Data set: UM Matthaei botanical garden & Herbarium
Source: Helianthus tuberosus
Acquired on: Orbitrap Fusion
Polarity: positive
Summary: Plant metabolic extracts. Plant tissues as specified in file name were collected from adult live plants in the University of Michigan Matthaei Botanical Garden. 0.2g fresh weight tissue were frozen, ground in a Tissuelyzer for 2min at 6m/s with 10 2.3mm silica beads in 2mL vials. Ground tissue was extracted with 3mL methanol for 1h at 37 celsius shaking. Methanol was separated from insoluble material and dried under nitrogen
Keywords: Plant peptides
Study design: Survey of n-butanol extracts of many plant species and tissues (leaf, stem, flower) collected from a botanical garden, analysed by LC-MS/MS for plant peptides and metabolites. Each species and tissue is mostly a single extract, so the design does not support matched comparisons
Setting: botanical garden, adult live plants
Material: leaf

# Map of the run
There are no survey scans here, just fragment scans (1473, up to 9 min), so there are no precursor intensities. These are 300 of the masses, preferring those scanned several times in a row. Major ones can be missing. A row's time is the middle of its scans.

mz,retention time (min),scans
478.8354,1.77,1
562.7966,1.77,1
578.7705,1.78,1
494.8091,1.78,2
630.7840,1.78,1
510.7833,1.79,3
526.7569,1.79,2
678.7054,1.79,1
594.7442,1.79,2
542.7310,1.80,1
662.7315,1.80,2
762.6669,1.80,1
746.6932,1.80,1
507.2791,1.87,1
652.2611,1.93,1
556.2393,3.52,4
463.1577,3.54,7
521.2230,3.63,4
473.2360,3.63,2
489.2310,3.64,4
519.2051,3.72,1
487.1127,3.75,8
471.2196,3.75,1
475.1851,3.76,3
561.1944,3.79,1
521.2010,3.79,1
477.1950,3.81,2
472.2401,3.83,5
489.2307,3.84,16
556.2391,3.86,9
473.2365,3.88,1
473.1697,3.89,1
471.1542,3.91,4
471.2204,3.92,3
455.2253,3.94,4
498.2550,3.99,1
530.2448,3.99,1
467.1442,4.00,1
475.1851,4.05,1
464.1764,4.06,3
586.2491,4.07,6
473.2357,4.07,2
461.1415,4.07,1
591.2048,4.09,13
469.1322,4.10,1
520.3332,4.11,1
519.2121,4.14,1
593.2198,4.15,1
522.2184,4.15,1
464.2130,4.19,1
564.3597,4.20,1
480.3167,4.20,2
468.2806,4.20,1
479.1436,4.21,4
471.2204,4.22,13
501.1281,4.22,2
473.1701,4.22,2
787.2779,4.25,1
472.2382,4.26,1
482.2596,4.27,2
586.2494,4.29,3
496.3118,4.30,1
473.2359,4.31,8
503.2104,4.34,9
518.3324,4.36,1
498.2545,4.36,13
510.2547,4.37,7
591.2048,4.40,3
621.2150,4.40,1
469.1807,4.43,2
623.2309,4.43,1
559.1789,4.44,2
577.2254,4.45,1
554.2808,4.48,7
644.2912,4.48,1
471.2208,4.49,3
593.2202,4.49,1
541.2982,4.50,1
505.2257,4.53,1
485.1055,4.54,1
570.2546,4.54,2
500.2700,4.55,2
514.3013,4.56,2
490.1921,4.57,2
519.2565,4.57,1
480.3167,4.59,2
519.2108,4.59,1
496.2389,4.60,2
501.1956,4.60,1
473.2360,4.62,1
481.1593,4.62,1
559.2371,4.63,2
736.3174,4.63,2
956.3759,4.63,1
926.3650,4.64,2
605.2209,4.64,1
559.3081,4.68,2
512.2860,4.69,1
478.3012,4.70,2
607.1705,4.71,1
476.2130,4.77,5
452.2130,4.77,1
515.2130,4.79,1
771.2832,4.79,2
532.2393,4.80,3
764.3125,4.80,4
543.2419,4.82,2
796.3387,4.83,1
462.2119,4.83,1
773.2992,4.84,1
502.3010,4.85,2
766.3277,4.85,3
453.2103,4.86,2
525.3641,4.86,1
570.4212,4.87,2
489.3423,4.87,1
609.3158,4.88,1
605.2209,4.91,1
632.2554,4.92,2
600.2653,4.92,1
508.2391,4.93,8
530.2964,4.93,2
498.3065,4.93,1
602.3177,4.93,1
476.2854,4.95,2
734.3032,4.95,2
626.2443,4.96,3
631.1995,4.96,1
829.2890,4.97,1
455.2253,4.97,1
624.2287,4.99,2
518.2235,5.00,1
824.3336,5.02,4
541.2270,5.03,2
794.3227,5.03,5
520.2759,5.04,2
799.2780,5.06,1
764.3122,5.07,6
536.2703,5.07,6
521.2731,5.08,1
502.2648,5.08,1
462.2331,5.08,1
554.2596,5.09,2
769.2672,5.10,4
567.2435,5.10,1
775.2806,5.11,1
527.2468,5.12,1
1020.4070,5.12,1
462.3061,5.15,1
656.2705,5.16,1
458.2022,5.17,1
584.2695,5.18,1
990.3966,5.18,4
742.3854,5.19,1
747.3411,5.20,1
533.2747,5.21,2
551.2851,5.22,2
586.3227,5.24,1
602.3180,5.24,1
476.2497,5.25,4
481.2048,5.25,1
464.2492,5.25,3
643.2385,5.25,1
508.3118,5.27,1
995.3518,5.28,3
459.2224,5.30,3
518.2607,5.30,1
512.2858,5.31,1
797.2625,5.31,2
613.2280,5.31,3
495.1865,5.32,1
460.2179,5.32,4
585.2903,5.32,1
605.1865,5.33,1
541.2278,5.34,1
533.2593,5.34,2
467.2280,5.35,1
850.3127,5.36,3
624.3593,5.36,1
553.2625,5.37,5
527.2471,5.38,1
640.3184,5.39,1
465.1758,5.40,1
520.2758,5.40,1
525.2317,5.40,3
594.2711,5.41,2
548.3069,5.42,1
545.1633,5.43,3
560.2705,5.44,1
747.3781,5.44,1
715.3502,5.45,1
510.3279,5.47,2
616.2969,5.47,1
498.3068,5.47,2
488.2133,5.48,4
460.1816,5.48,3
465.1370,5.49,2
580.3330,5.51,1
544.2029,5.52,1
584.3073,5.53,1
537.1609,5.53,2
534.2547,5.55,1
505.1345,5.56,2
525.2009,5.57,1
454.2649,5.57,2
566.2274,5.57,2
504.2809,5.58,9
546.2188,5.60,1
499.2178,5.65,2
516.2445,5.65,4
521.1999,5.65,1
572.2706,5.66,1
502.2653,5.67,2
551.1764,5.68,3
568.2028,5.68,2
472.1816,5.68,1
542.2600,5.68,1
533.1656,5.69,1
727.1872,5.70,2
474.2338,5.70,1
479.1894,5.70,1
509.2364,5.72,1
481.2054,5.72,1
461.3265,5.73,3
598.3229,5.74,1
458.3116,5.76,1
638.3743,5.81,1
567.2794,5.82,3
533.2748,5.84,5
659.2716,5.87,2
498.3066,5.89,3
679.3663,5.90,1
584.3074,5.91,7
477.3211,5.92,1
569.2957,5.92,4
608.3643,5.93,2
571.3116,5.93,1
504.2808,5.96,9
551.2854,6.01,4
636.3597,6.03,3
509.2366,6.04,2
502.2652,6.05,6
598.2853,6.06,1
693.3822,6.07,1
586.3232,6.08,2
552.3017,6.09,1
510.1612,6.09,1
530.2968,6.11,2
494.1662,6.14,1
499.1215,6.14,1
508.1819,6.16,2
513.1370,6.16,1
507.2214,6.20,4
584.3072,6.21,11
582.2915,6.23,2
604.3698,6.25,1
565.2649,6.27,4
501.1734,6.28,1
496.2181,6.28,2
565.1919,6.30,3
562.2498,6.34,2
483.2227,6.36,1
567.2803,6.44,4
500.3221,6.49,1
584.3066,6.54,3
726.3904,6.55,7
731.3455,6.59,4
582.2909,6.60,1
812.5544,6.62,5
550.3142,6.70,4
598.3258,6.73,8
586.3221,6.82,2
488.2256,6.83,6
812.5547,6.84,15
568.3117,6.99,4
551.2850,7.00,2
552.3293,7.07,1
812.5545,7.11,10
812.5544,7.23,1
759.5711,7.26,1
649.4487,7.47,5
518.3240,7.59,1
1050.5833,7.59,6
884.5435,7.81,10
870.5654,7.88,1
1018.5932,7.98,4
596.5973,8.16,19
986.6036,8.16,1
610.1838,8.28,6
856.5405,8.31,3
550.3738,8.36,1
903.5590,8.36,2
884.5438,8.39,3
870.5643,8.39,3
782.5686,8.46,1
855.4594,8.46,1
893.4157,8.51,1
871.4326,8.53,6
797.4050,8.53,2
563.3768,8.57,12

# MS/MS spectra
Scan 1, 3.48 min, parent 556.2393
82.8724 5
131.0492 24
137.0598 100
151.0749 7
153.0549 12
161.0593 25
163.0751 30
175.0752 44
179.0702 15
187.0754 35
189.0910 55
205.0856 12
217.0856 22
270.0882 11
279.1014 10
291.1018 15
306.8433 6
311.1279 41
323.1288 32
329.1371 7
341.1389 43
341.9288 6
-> [M+NH4]+ of C26H34O12; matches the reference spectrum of COc1cc(C(O)C2COC(c3ccc(OC4OC(CO)C(O)C(O)C4O)c(OC)c3)C2CO)ccc1O. Regioisomers cannot be ruled out by MS2.
Peaks:
137.0598 C8H9O2+
153.0549 C8H9O3+
163.0751 C10H11O2+
175.0752 C11H11O2+
187.0754 C12H11O2+
189.0910 C12H13O2+
205.0856 C12H13O3+
217.0856 C13H13O3+
270.0882 C16H14O4+•
279.1014 C18H15O3+
291.1018 C19H15O3+

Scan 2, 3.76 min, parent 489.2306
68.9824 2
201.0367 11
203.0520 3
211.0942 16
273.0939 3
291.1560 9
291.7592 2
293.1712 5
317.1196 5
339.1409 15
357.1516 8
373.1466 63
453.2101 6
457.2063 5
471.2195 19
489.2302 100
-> C21H38NaO11+; most likely C21H38O11 as [M+Na]+. No structure assigned.
Peaks:
201.0367 C6H10NaO6+
203.0520 C6H12NaO6+
211.0942 C9H16NaO4+
273.0939 C10H18NaO7+
291.1560 C15H24NaO4+
293.1712 C15H26NaO4+
317.1196 C12H22NaO8+
339.1409 C15H24NaO7+
357.1516 C15H26NaO8+
373.1466 C15H26NaO9+
457.2063 C20H34NaO10+ (CH4O lost)
471.2195 C21H36NaO10+ (H2O lost)
489.2302 C21H38NaO11+ precursor

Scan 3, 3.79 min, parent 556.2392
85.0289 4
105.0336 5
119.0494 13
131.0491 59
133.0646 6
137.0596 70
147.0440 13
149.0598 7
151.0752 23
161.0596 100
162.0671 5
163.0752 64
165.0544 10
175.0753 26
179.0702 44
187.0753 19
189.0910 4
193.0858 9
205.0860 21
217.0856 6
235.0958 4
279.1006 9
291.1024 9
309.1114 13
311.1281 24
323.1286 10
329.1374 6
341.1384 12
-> Tentatively COc1cc(C(OC2OC(CO)C(O)C(O)C2O)C(CO)Oc2ccc(C=CCO)cc2OC)ccc1O or a related isomer (C26H34O12, [M+NH4]+).
Peaks:
85.0289 C4H5O2+
105.0336 C7H5O+
119.0494 C8H7O+
131.0491 C9H7O+
133.0646 C9H9O+
137.0596 C8H9O2+
147.0440 C9H7O2+
149.0598 C9H9O2+
151.0752 C9H11O2+
161.0596 C10H9O2+
163.0752 C10H11O2+
165.0544 C9H9O3+
175.0753 C11H11O2+
179.0702 C10H11O3+
187.0753 C12H11O2+
189.0910 C12H13O2+
193.0858 C11H13O3+
205.0860 C12H13O3+
217.0856 C13H13O3+
279.1006 C18H15O3+
291.1024 C19H15O3+
329.1374 C19H21O5+

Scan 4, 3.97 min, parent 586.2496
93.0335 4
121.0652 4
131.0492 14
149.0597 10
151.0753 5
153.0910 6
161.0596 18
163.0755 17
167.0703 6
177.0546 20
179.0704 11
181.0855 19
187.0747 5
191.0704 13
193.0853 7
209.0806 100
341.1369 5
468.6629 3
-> Tentatively Citrusin B, COc1cc(C(O)C(CO)Oc2c(OC)cc(C=CCO)cc2OC)ccc1OC1OC(CO)C(O)C(O)C1O or a related isomer (C27H36O13, [M+NH4]+).
Possible structures for C27H36O13 [M+NH4]+ (probability):
24% Citrusin B, COc1cc(C(O)C(CO)Oc2c(OC)cc(C=CCO)cc2OC)ccc1OC1OC(CO)C(O)C(O)C1O
16% COc1cc(C=CCO)ccc1OC(CO)C(OC1OC(CO)C(O)C(O)C1O)c1cc(OC)c(O)c(OC)c1
11% Guaiacylglycerol beta-sinapyl ether 7-O-glucoside, COc1cc(C(OC2OC(CO)C(O)C(O)C2O)C(CO)Oc2c(OC)cc(C=CCO)cc2OC)ccc1O
4% COc1cc(C(O)C(COC2OC(CO)C(O)C(O)C2O)Oc2c(OC)cc(C=CCO)cc2OC)ccc1O
45% other
Peaks:
93.0335 C6H5O+
131.0492 C9H7O+
149.0597 C9H9O2+
151.0753 C9H11O2+
153.0910 C9H13O2+
161.0596 C10H9O2+
163.0755 C10H11O2+
167.0703 C9H11O3+
177.0546 C10H9O3+
179.0704 C10H11O3+
181.0855 C10H13O3+
187.0747 C12H11O2+
191.0704 C11H11O3+
193.0853 C11H13O3+
209.0806 C11H13O4+

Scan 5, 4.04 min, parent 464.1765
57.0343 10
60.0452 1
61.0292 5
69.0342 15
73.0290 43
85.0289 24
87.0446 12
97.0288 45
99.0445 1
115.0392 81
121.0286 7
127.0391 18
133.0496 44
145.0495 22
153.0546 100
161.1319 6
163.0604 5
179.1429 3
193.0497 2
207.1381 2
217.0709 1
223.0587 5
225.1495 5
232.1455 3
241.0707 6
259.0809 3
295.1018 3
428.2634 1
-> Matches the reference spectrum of Gaultherin. Formula C19H26O12, ion [M+NH4]+, structure COC(=O)c1ccccc1OC1OC(COC2OCC(O)C(O)C2O)C(O)C(O)C1O. Isomers are not excluded.
Peaks:
57.0343 C3H5O+
61.0292 C2H5O2+
69.0342 C4H5O+
73.0290 C3H5O2+
85.0289 C4H5O2+
87.0446 C4H7O2+
97.0288 C5H5O2+
99.0445 C5H7O2+
115.0392 C5H7O3+
121.0286 C7H5O2+
127.0391 C6H7O3+
133.0496 C5H9O4+
145.0495 C6H9O4+
153.0546 C8H9O3+
163.0604 C6H11O5+
193.0497 C10H9O4+
217.0709 C9H13O6+
241.0707 C11H13O6+
259.0809 C11H15O7+
295.1018 C11H19O9+

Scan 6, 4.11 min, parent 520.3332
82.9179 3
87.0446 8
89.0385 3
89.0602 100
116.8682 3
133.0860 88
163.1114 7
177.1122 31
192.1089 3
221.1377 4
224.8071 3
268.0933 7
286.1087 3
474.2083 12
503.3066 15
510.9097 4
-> Formula C22H46O12, ion [M+NH4]+. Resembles undecaethylene glycol (C(COCCOCCOCCOCCOCCOCCOCCOCCOCCO)OCCO) but not peak for peak; possibly an isomer.
Peaks:
87.0446 C4H7O2+
89.0602 C4H9O2+
133.0860 C6H13O3+
177.1122 C8H17O4+
221.1377 C10H21O5+
503.3066 C22H47O12+ (NH3 lost)

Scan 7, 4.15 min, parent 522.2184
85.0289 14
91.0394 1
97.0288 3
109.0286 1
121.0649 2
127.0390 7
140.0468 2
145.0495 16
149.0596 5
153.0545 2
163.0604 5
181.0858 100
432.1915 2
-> Tentatively C=CCc1cc(OC)c(OC2OC(CO)C(O)C(O)C2O)c(OC2OC(CO)C(O)C(O)C2O)c1 or a related isomer (C22H32O13, [M+NH4]+).
Peaks:
85.0289 C4H5O2+
127.0390 C6H7O3+
145.0495 C6H9O4+
149.0596 C9H9O2+
163.0604 C6H11O5+
181.0858 C10H13O3+

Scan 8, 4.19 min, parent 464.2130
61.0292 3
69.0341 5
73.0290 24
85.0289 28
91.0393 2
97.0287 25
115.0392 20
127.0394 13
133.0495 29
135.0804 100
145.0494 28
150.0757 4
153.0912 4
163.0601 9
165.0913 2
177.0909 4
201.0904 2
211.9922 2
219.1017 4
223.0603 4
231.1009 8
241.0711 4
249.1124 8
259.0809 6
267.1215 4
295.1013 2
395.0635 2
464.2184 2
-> Tentatively COc1ccc(CCOC2OC(COC3OC(CO)C(O)C3O)C(O)C(O)C2O)cc1 or a related isomer (C20H30O11, [M+NH4]+). Likely class: Organooxygen compounds.
Possible structures for C20H30O11 [M+NH4]+ (probability):
36% COc1ccc(CCOC2OC(COC3OC(CO)C(O)C3O)C(O)C(O)C2O)cc1
4% COc1ccc(CCOC2OC(COC3OCC(O)C(O)C3O)C(O)C(O)C2O)cc1
60% other
Peaks:
69.0341 C4H5O+
73.0290 C3H5O2+
85.0289 C4H5O2+
97.0287 C5H5O2+
115.0392 C5H7O3+
127.0394 C6H7O3+
133.0495 C5H9O4+
135.0804 C9H11O+
145.0494 C6H9O4+
163.0601 C6H11O5+
177.0909 C11H13O2+
219.1017 C13H15O3+
223.0603 C11H11O5+
231.1009 C14H15O3+
241.0711 C11H13O6+
249.1124 C14H17O4+
259.0809 C11H15O7+
464.2184 C20H34NO11+ precursor

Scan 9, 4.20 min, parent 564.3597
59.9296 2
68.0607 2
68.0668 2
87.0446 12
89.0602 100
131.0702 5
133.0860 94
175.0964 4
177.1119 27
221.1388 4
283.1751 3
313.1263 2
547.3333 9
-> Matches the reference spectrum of dodecaethylene glycol. Formula C24H50O13, ion [M+NH4]+, structure OCCOCCOCCOCCOCCOCCOCCOCCOCCOCCOCCOCCO.
Peaks:
87.0446 C4H7O2+
89.0602 C4H9O2+ from *CCOCCO
131.0702 C6H11O3+
133.0860 C6H13O3+ from *CCOCCOCCO
175.0964 C8H15O4+
177.1119 C8H17O4+ from *CCOCCOCCOCCO
221.1388 C10H21O5+ from *CCOCCOCCOCCOCCO
547.3333 C24H51O13+ (NH3 lost)

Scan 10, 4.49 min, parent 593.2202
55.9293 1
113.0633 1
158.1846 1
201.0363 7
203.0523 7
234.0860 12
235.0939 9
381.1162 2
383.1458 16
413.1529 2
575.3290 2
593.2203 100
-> Tentatively Rourinoside, COc1cc(C(OC2OC(CO)C(O)C(O)C2O)C(CO)Oc2c(OC)cc(CCCO)cc2OC)ccc1O or a related isomer (C27H38O13, [M+Na]+).
Possible structures for C27H38O13 [M+Na]+ (probability):
42% Rourinoside, COc1cc(C(OC2OC(CO)C(O)C(O)C2O)C(CO)Oc2c(OC)cc(CCCO)cc2OC)ccc1O
58% other
Peaks:
201.0363 C6H10NaO6+
203.0523 C6H12NaO6+
234.0860 C11H15NaO4+•
235.0939 C11H16NaO4+
381.1162 C16H22NaO9+
383.1458 C20H24NaO6+
593.2203 C27H38NaO13+ precursor

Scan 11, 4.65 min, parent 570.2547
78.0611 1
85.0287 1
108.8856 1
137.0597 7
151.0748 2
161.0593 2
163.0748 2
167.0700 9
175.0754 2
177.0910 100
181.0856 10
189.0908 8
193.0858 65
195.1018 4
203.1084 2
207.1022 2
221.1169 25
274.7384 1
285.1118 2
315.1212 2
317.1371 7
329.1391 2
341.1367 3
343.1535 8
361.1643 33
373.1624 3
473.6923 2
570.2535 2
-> Tentatively COc1cc(C2Oc3c(OC)cc(CCCO)cc3C2COC2OC(CO)C(O)C(O)C2O)cc(OC)c1O or a related isomer (C27H36O12, [M+NH4]+).
Possible structures for C27H36O12 [M+NH4]+ (probability):
25% COc1cc(C2Oc3c(OC)cc(CCCO)cc3C2COC2OC(CO)C(O)C(O)C2O)cc(OC)c1O
75% other
Peaks:
137.0597 C8H9O2+
167.0700 C9H11O3+
177.0910 C11H13O2+
181.0856 C10H13O3+
189.0908 C12H13O2+
193.0858 C11H13O3+
195.1018 C11H15O3+
221.1169 C13H17O3+
317.1371 C18H21O5+
343.1535 C20H23O5+
361.1643 C20H25O6+
570.2535 C27H40NO12+ precursor

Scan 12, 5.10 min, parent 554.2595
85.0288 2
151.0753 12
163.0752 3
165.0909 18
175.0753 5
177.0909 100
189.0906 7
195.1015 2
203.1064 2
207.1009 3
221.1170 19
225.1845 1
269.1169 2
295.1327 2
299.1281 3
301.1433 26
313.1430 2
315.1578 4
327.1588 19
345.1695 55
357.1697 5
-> [M+NH4]+ of C27H36O11; probably COc1ccc(C2Oc3c(OC)cc(CCCO)cc3C2COC2OC(CO)C(O)C(O)C2O)cc1OC or a near isomer.
Possible structures for C27H36O11 [M+NH4]+ (probability):
38% COc1ccc(C2Oc3c(OC)cc(CCCO)cc3C2COC2OC(CO)C(O)C(O)C2O)cc1OC
62% other
Peaks:
151.0753 C9H11O2+
165.0909 C10H13O2+
175.0753 C11H11O2+
177.0909 C11H13O2+
189.0906 C12H13O2+
221.1170 C13H17O3+
301.1433 C18H21O4+
315.1578 C19H23O4+
327.1588 C20H23O4+
345.1695 C20H25O5+
357.1697 C21H25O5+

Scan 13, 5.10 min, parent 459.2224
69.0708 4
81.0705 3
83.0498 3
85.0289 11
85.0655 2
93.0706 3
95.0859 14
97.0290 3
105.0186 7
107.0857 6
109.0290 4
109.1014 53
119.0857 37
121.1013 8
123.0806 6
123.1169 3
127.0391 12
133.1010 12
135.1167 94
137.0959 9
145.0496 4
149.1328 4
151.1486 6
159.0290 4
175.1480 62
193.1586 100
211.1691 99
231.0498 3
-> Tentatively CC1=CC(=O)CC(C)(C)C1CCC(C)OC1OC(COC(=O)CC(=O)O)C(O)C(O)C1O or a related isomer (C22H34O10, [M+H]+). Likely class: Fatty Acyls.
Peaks:
85.0289 C4H5O2+
95.0859 C7H11+
105.0186 C3H5O4+
107.0857 C8H11+
109.1014 C8H13+
119.0857 C9H11+
121.1013 C9H13+
123.0806 C8H11O+
127.0391 C6H7O3+
133.1010 C10H13+
135.1167 C10H15+
137.0959 C9H13O+
151.1486 C11H19+
175.1480 C13H19+
193.1586 C13H21O+
211.1691 C13H23O2+

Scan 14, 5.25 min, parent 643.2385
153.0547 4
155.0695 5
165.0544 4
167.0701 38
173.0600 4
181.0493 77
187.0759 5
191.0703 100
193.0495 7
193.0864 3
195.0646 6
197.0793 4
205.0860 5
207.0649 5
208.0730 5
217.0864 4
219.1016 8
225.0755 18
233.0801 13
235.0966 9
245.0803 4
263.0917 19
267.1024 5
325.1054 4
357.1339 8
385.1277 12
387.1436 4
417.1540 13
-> [M+H]+ of HDPP-syringaresinol (C33H38O13); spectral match. COc1cc(C(=O)C(CO)Oc2c(OC)cc(C3OCC4C(c5cc(OC)c(O)c(OC)c5)OCC34)cc2OC)cc(OC)c1O.
Peaks:
153.0547 C8H9O3+ from *c1cc(OC)c(O)c(OC)c1
155.0695 C8H11O3+ from *c1cc(OC)c(O)c(OC)c1
165.0544 C9H9O3+
167.0701 C9H11O3+
173.0600 C11H9O2+
181.0493 C9H9O4+ from *C(=O)c1cc(OC)c(O)c(OC)c1
187.0759 C12H11O2+
191.0703 C11H11O3+
193.0495 C10H9O4+
193.0864 C11H13O3+
195.0646 C10H11O4+
205.0860 C12H13O3+
207.0649 C11H11O4+
217.0864 C13H13O3+
219.1016 C13H15O3+
225.0755 C11H13O5+ from *C(CO)C(=O)c1cc(OC)c(O)c(OC)c1
233.0801 C13H13O4+
235.0966 C13H15O4+
245.0803 C14H13O4+
263.0917 C14H15O5+
267.1024 C17H15O3+
357.1339 C20H21O6+
385.1277 C21H21O7+
417.1540 C22H25O8+

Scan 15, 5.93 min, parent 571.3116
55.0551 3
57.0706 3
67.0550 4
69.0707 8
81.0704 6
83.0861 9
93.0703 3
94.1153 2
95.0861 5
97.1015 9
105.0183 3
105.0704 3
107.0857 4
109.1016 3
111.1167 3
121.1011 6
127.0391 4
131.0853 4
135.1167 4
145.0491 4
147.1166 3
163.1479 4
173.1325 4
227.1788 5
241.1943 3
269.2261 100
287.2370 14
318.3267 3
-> Level 3: C29H46O11 | [M+H]+ | C1(C)(C)C(O)CCC2(C)C(CCC(C)=CCOC(=O)CC(=O)O)C(=C)C(OC3OC(CO)C(O)C(O)C3O)CC12 or isomer.
Peaks:
55.0551 C4H7+
67.0550 C5H7+
69.0707 C5H9+
81.0704 C6H9+
83.0861 C6H11+
93.0703 C7H9+
95.0861 C7H11+
105.0704 C8H9+
107.0857 C8H11+
109.1016 C8H13+
121.1011 C9H13+
131.0853 C10H11+
135.1167 C10H15+
147.1166 C11H15+
173.1325 C13H17+
227.1788 C17H23+
269.2261 C20H29+
287.2370 C20H31O+

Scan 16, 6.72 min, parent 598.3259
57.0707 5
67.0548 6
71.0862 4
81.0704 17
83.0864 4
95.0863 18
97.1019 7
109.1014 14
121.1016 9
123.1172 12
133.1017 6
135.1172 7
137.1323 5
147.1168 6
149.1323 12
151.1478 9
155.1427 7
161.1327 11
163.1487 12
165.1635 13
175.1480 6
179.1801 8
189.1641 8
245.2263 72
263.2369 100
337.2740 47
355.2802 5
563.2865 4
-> A weak lead: SQMG 18:2, C27H48O11S, [M+NH4]+.
Peaks:
57.0707 C4H9+
67.0548 C5H7+
71.0862 C5H11+
81.0704 C6H9+
83.0864 C6H11+
95.0863 C7H11+
97.1019 C7H13+
109.1014 C8H13+
121.1016 C9H13+
123.1172 C9H15+
133.1017 C10H13+
135.1172 C10H15+
137.1323 C10H17+
147.1168 C11H15+
149.1323 C11H17+
151.1478 C11H19+
155.1427 C10H19O+
161.1327 C12H17+
163.1487 C12H19+
165.1635 C12H21+
175.1480 C13H19+
179.1801 C13H23+
189.1641 C14H21+
245.2263 C18H29+
263.2369 C18H31O+
337.2740 C21H37O3+
563.2865 C27H47O10S+ (H2O + NH3 lost)

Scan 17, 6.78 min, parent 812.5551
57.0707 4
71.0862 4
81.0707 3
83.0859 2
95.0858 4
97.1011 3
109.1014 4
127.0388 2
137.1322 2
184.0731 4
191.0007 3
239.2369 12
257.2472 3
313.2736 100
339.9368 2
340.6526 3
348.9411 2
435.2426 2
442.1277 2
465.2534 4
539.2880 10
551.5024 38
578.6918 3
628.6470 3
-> The fragments point to sulfoquinovosyldiacylglycerol: SQDG 16:0_16:0, C41H78O12S, [M+NH4]+. The spectrum gives chain length, not branching or attachment site.
Peaks:
95.0858 C7H11+
239.2369 C16H31O+
313.2736 C19H37O3+
465.2534 C22H41O8S+
539.2880 C25H47O10S+
551.5024 C35H67O4+

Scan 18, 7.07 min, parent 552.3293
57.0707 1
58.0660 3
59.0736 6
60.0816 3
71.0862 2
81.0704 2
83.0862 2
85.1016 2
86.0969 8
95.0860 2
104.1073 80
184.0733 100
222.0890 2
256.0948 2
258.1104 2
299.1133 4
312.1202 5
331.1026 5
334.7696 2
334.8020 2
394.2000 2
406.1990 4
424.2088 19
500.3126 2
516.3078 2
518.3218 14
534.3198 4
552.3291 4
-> A weak lead: LPC 18:2;O2, C26H50NO9P, [M+H]+.
Peaks:
86.0969 C5H12N+
104.1073 C5H14NO+
184.0733 C5H15NO4P+
312.1202 C11H23NO7P+
406.1990 C18H33NO7P+
424.2088 C18H35NO8P+
534.3198 C26H49NO8P+ (H2O lost)
552.3291 C26H51NO9P+ precursor

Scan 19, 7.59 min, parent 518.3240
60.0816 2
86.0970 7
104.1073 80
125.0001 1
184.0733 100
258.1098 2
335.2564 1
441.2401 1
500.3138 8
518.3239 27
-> LPC 18:3, C26H48NO7P, [M+H]+; lysophosphatidylcholine by its class-specific fragments.
Peaks:
86.0970 C5H12N+
104.1073 C5H14NO+
184.0733 C5H15NO4P+
500.3138 C26H47NO6P+ (H2O lost)
518.3239 C26H49NO7P+ precursor

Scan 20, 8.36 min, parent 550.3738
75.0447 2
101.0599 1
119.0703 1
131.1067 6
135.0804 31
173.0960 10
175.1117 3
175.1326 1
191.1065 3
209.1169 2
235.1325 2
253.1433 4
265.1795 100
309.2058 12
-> Tentatively CCCCOCCOCC(O)COc1ccc(C(C)(C)c2ccc(OCC(O)COCCCC)cc2)cc1 (C31H48O7, [M+NH4]+).
Possible structures for C31H48O7 [M+NH4]+ (probability):
65% CCCCOCCOCC(O)COc1ccc(C(C)(C)c2ccc(OCC(O)COCCCC)cc2)cc1
3% CC(C)COCCOCC(O)COc1ccc(C(C)(C)c2ccc(OCC(O)COCC(C)C)cc2)cc1 (in silico)
32% other
Peaks:
131.1067 C7H15O2+
135.0804 C9H11O+
173.0960 C12H13O+
265.1795 C16H25O3+
309.2058 C18H29O4+

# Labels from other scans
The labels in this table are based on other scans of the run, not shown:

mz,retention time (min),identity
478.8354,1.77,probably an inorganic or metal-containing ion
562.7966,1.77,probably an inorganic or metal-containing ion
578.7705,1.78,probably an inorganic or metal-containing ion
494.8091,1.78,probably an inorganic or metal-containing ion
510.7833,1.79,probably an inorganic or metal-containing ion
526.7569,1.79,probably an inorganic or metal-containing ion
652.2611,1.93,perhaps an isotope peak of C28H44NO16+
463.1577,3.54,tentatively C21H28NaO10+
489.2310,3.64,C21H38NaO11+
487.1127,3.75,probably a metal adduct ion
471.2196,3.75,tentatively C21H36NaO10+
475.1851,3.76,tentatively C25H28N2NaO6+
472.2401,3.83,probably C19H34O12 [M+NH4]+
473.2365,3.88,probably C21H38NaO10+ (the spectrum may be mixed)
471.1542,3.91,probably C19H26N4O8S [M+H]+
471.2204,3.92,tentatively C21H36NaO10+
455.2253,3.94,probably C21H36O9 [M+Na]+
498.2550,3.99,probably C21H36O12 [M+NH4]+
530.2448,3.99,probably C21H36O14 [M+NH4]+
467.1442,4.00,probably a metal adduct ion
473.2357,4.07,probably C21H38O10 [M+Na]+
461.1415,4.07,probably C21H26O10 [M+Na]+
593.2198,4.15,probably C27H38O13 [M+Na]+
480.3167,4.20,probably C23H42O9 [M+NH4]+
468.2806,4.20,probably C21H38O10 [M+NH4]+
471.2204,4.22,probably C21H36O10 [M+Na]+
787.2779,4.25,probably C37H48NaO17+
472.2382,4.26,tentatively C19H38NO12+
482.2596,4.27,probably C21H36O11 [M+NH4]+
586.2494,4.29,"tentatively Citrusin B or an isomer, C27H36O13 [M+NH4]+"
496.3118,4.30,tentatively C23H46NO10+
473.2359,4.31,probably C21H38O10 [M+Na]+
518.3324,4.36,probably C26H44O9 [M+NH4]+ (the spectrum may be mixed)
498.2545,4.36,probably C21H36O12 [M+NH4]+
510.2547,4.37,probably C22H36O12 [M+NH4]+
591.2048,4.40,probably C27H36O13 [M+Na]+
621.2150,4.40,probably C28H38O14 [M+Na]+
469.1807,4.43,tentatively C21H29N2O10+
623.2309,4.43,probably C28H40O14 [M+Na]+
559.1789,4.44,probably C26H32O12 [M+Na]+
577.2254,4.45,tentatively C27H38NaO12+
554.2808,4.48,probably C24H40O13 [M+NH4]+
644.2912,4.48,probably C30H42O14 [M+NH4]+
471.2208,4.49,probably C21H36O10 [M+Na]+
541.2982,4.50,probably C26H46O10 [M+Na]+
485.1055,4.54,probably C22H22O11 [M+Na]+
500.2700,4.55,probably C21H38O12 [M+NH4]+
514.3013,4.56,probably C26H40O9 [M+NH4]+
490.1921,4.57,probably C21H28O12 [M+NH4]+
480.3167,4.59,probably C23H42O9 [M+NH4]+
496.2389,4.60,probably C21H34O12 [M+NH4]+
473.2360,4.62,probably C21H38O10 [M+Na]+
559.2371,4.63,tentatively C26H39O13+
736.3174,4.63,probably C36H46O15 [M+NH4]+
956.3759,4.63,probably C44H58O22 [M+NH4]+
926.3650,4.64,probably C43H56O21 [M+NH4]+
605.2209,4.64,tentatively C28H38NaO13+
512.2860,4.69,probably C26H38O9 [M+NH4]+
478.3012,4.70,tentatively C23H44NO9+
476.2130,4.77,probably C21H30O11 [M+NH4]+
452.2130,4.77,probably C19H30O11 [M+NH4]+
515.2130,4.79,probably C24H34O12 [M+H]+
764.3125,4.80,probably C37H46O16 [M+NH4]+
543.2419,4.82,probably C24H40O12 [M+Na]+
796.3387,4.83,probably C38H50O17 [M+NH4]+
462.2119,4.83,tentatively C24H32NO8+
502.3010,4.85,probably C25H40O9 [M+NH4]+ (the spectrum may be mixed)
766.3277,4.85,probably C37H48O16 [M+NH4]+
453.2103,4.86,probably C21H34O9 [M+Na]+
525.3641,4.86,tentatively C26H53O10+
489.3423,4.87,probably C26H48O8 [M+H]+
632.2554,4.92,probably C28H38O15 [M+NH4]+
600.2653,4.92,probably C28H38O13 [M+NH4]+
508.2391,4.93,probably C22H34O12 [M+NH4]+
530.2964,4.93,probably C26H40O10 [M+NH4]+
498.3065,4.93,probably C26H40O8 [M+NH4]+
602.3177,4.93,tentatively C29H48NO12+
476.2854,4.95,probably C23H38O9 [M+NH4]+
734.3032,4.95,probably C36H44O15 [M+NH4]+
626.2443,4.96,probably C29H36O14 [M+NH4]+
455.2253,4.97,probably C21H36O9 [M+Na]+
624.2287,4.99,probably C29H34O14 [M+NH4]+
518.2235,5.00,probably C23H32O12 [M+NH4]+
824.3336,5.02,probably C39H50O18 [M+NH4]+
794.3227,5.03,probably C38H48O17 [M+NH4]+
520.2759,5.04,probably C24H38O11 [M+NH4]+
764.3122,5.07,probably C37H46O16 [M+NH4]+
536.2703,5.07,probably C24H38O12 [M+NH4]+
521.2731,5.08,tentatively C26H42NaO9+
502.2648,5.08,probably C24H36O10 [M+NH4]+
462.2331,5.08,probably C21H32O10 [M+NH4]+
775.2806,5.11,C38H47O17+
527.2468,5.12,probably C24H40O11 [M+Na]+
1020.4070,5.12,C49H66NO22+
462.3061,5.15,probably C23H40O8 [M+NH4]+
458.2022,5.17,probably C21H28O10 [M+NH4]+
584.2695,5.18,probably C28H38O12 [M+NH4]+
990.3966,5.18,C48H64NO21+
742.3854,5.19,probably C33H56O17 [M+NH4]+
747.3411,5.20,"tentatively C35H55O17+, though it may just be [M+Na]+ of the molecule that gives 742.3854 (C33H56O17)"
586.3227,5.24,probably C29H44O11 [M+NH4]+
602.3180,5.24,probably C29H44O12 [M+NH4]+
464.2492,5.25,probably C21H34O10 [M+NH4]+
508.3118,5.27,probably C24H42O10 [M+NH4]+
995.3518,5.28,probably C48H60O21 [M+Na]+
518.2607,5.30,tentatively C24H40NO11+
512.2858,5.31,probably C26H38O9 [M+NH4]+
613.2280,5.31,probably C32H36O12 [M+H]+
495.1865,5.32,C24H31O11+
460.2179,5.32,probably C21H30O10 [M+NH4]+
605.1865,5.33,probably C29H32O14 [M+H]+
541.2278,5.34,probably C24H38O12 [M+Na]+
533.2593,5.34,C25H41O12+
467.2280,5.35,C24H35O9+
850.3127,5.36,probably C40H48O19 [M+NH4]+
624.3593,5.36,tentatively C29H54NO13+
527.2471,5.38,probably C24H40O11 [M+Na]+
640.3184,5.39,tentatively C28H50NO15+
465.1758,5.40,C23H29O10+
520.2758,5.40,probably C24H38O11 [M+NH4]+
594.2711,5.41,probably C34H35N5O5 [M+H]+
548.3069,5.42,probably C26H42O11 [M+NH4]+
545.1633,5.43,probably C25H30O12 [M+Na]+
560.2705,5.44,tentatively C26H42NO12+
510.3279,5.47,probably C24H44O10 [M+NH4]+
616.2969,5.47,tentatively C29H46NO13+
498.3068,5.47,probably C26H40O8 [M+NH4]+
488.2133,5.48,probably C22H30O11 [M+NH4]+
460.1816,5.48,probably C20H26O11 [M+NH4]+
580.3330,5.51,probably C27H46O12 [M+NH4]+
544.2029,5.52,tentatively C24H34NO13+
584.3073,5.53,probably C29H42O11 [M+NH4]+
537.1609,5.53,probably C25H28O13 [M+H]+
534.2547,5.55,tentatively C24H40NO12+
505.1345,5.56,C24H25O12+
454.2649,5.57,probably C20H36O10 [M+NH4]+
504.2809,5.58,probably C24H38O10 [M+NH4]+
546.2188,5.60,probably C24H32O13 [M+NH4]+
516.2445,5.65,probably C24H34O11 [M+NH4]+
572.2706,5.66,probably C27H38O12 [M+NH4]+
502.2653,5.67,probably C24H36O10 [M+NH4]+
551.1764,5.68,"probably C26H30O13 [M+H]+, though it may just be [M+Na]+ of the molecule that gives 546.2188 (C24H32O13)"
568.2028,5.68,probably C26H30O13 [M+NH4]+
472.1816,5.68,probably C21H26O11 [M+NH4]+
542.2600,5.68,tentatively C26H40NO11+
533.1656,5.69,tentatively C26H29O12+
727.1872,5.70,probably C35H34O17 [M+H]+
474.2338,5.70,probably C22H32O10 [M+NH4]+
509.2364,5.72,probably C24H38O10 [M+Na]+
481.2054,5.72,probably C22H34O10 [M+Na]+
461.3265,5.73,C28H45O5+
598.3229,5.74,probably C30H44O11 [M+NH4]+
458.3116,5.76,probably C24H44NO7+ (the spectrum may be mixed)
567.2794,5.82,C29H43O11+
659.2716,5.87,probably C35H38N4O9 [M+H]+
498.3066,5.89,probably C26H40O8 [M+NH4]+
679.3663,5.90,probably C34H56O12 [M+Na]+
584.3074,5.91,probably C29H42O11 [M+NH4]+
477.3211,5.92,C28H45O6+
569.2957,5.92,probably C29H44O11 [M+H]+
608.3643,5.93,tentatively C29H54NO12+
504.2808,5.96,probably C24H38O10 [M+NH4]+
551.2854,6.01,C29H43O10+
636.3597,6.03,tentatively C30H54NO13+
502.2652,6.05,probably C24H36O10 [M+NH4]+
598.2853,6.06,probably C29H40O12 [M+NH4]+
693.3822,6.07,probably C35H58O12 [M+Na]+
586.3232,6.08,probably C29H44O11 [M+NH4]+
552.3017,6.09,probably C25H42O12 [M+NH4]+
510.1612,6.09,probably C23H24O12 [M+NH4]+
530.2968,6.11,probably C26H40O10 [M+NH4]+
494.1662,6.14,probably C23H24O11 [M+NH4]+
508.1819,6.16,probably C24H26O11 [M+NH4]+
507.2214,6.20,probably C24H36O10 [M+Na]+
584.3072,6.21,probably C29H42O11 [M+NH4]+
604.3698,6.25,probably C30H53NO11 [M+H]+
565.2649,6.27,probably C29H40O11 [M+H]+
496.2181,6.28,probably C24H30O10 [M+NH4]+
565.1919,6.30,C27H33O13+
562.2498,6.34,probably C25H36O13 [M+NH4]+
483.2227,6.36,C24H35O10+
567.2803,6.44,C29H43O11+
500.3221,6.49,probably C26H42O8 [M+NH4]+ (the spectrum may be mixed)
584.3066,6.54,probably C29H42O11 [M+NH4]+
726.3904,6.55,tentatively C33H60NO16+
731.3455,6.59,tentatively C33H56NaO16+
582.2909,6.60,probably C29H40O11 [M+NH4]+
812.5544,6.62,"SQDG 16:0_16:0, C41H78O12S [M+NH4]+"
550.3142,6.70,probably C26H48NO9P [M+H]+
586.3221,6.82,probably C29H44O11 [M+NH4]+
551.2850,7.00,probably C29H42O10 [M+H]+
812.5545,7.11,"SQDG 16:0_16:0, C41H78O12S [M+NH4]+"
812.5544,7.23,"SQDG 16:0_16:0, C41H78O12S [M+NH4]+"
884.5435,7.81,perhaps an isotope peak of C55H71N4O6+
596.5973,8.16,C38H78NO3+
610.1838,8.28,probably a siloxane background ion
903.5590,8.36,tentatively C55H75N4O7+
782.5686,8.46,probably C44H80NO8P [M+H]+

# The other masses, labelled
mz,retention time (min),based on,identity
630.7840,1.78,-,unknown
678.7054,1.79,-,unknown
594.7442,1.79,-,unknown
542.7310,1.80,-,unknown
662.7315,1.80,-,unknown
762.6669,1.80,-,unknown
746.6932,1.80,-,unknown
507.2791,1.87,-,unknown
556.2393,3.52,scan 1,"putatively COc1cc(C(O)C2COC(c3ccc(OC4OC(CO)C(O)C(O)C4O)c(OC)c3)C2CO)ccc1O or an isomer, C26H34O12 [M+NH4]+"
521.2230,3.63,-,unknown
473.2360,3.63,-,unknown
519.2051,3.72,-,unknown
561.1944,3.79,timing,probably [M+Na]+ of the molecule that gives 556.2391 (C26H34O12)
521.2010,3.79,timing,probably [M+H-H2O]+ of the molecule that gives 556.2391 (C26H34O12)
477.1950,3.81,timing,probably [M+Na]+ of the molecule that gives 472.2401 (C19H34O12)
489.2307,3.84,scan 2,probably C21H38O11 [M+Na]+
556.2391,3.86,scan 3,"tentatively COc1cc(C(OC2OC(CO)C(O)C(O)C2O)C(CO)Oc2ccc(C=CCO)cc2OC)ccc1O or an isomer, C26H34O12 [M+NH4]+"
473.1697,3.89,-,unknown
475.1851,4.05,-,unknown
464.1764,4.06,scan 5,"putatively Gaultherin or an isomer, C19H26O12 [M+NH4]+"
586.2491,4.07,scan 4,"tentatively Citrusin B or an isomer, C27H36O13 [M+NH4]+"
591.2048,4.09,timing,probably [M+Na]+ of the molecule that gives 586.2491 (tentatively Citrusin B or an isomer)
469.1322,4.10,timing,probably [M+Na]+ of the molecule that gives 464.1764 (putatively Gaultherin or an isomer)
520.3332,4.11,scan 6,"tentatively undecaethylene glycol or an isomer, C22H46O12 [M+NH4]+, usually a lab contaminant"
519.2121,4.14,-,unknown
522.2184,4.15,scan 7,"tentatively C=CCc1cc(OC)c(OC2OC(CO)C(O)C(O)C2O)c(OC2OC(CO)C(O)C(O)C2O)c1 or an isomer, C22H32O13 [M+NH4]+"
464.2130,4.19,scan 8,"tentatively COc1ccc(CCOC2OC(COC3OC(CO)C(O)C3O)C(O)C(O)C2O)cc1 or an isomer, C20H30O11 [M+NH4]+"
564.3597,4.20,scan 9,"putatively dodecaethylene glycol, C24H50O13 [M+NH4]+, usually a lab contaminant"
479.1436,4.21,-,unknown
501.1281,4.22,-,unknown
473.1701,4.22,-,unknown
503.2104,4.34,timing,probably [M+Na]+ of the molecule that gives 498.2545 (C21H36O12)
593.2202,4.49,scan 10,"tentatively Rourinoside or an isomer, C27H38O13 [M+Na]+"
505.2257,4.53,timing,probably [M+Na]+ of the molecule that gives 500.2700 (C21H38O12)
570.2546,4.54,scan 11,"tentatively COc1cc(C2Oc3c(OC)cc(CCCO)cc3C2COC2OC(CO)C(O)C(O)C2O)cc(OC)c1O or an isomer, C27H36O12 [M+NH4]+"
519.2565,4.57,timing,probably [M+Na]+ of the molecule that gives 514.3013 (C26H40O9)
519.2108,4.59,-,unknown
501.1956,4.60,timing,probably [M+Na]+ of the molecule that gives 496.2389 (C21H34O12)
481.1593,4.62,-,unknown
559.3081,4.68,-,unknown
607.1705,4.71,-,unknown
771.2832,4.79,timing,probably [M+Na]+ of the molecule that gives 766.3277 (C37H48O16)
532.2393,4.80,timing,probably [M+NH4]+ of the molecule that gives 515.2130 (C24H34O12)
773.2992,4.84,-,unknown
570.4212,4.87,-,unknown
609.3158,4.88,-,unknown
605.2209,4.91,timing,probably [M+Na]+ of the molecule that gives 600.2653 (C28H38O13)
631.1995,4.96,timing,probably [M+Na]+ of the molecule that gives 626.2443 (C29H36O14)
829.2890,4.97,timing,probably [M+Na]+ of the molecule that gives 824.3336 (C39H50O18)
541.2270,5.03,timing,probably [M+Na]+ of the molecule that gives 536.2703 (C24H38O12)
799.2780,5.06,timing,probably [M+Na]+ of the molecule that gives 794.3227 (C38H48O17)
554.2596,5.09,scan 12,"likely COc1ccc(C2Oc3c(OC)cc(CCCO)cc3C2COC2OC(CO)C(O)C(O)C2O)cc1OC or an isomer, C27H36O11 [M+NH4]+"
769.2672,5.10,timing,probably [M+Na]+ of the molecule that gives 764.3122 (C37H46O16)
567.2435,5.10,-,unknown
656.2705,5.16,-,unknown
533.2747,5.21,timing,probably [M+H-2H2O]+ of the molecule that gives 586.3227 (C29H44O11)
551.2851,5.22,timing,probably [M+H-H2O]+ of the molecule that gives 586.3227 (C29H44O11)
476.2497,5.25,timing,probably [M+NH4]+ of the molecule that gives 459.2224 (C22H34O10)
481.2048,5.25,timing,probably [M+Na]+ of the molecule that gives 459.2224 (C22H34O10)
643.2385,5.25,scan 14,"putatively HDPP-syringaresinol, C33H38O13 [M+H]+"
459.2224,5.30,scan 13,"tentatively CC1=CC(=O)CC(C)(C)C1CCC(C)OC1OC(COC(=O)CC(=O)O)C(O)C(O)C1O or an isomer, C22H34O10 [M+H]+"
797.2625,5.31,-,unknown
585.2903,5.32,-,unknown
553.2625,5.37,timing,probably [M+Na]+ of the molecule that gives 548.3069 (C26H42O11)
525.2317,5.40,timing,probably [M+Na]+ of the molecule that gives 520.2758 (C24H38O11)
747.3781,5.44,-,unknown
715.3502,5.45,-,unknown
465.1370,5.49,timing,probably [M+Na]+ of the molecule that gives 460.1816 (C20H26O11)
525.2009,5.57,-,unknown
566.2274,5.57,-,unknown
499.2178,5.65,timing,probably [M+H]+ of the molecule that gives 516.2445 (C24H34O11)
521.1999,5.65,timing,probably [M+Na]+ of the molecule that gives 516.2445 (C24H34O11)
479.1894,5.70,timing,probably [M+Na]+ of the molecule that gives 474.2338 (C22H32O10)
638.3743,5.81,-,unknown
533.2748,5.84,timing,probably [M+H-2H2O]+ of the molecule that gives 569.2957 (C29H44O11)
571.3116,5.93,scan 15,"tentatively C=C1C(OC2OC(CO)C(O)C(O)C2O)CC2C(C)(C)C(O)CCC2(C)C1CCC(C)=CCOC(=O)CC(=O)O or an isomer, C29H46O11 [M+H]+"
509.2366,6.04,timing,probably [M+Na]+ of the molecule that gives 504.2808 (C24H38O10)
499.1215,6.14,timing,probably [M+Na]+ of the molecule that gives 494.1662 (C23H24O11)
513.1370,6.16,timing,probably [M+Na]+ of the molecule that gives 508.1819 (C24H26O11)
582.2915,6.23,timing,probably [M+NH4]+ of the molecule that gives 565.2649 (C29H40O11)
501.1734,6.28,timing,probably [M+Na]+ of the molecule that gives 496.2181 (C24H30O10)
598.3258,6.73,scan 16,"tentatively SQMG 18:2, C27H48O11S [M+NH4]+"
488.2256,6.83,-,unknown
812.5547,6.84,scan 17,"SQDG 16:0_16:0, C41H78O12S [M+NH4]+"
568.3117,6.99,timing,probably [M+NH4]+ of the molecule that gives 551.2850 (C29H42O10)
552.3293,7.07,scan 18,"tentatively LPC 18:2;O2, C26H50NO9P [M+H]+"
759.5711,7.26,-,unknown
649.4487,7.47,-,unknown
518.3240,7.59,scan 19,"LPC 18:3, C26H48NO7P [M+H]+"
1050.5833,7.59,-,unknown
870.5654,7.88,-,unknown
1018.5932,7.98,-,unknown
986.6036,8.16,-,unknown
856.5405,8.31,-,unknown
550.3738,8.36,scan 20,"tentatively CCCCOCCOCC(O)COc1ccc(C(C)(C)c2ccc(OCC(O)COCCCC)cc2)cc1, C31H48O7 [M+NH4]+, usually a lab contaminant"
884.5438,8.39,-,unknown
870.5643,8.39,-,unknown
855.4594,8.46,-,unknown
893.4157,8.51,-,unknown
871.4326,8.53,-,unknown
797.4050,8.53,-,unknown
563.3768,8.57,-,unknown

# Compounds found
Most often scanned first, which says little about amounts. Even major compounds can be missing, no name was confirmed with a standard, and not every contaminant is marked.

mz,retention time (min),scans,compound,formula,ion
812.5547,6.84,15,SQDG 16:0_16:0,C41H78O12S,[M+NH4]+
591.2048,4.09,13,tentatively Citrusin B or an isomer,C27H36O13,probably [M+Na]+
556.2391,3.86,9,tentatively COc1cc(C(OC2OC(CO)C(O)C(O)C2O)C(CO)Oc2ccc(C=CCO)cc2OC)ccc1O or an isomer,C26H34O12,[M+NH4]+
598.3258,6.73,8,tentatively SQMG 18:2,C27H48O11S,[M+NH4]+
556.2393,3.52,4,putatively COc1cc(C(O)C2COC(c3ccc(OC4OC(CO)C(O)C(O)C4O)c(OC)c3)C2CO)ccc1O or an isomer,C26H34O12,[M+NH4]+
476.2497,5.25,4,tentatively CC1=CC(=O)CC(C)(C)C1CCC(C)OC1OC(COC(=O)CC(=O)O)C(O)C(O)C1O or an isomer,C22H34O10,probably [M+NH4]+
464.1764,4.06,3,putatively Gaultherin or an isomer,C19H26O12,[M+NH4]+
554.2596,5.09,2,likely COc1ccc(C2Oc3c(OC)cc(CCCO)cc3C2COC2OC(CO)C(O)C(O)C2O)cc1OC or an isomer,C27H36O11,[M+NH4]+
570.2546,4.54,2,tentatively COc1cc(C2Oc3c(OC)cc(CCCO)cc3C2COC2OC(CO)C(O)C(O)C2O)cc(OC)c1O or an isomer,C27H36O12,[M+NH4]+
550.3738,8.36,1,"tentatively CCCCOCCOCC(O)COc1ccc(C(C)(C)c2ccc(OCC(O)COCCCC)cc2)cc1, usually a lab contaminant",C31H48O7,[M+NH4]+
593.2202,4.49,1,tentatively Rourinoside or an isomer,C27H38O13,[M+Na]+
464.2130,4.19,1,tentatively COc1ccc(CCOC2OC(COC3OC(CO)C(O)C3O)C(O)C(O)C2O)cc1 or an isomer,C20H30O11,[M+NH4]+
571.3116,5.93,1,tentatively C=C1C(OC2OC(CO)C(O)C(O)C2O)CC2C(C)(C)C(O)CCC2(C)C1CCC(C)=CCOC(=O)CC(=O)O or an isomer,C29H46O11,[M+H]+
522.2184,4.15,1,tentatively C=CCc1cc(OC)c(OC2OC(CO)C(O)C(O)C2O)c(OC2OC(CO)C(O)C(O)C2O)c1 or an isomer,C22H32O13,[M+NH4]+
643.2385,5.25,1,putatively HDPP-syringaresinol,C33H38O13,[M+H]+
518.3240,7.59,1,LPC 18:3,C26H48NO7P,[M+H]+
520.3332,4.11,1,"tentatively undecaethylene glycol or an isomer, usually a lab contaminant",C22H46O12,[M+NH4]+
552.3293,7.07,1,tentatively LPC 18:2;O2,C26H50NO9P,[M+H]+
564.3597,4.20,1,"putatively dodecaethylene glycol, usually a lab contaminant",C24H50O13,[M+NH4]+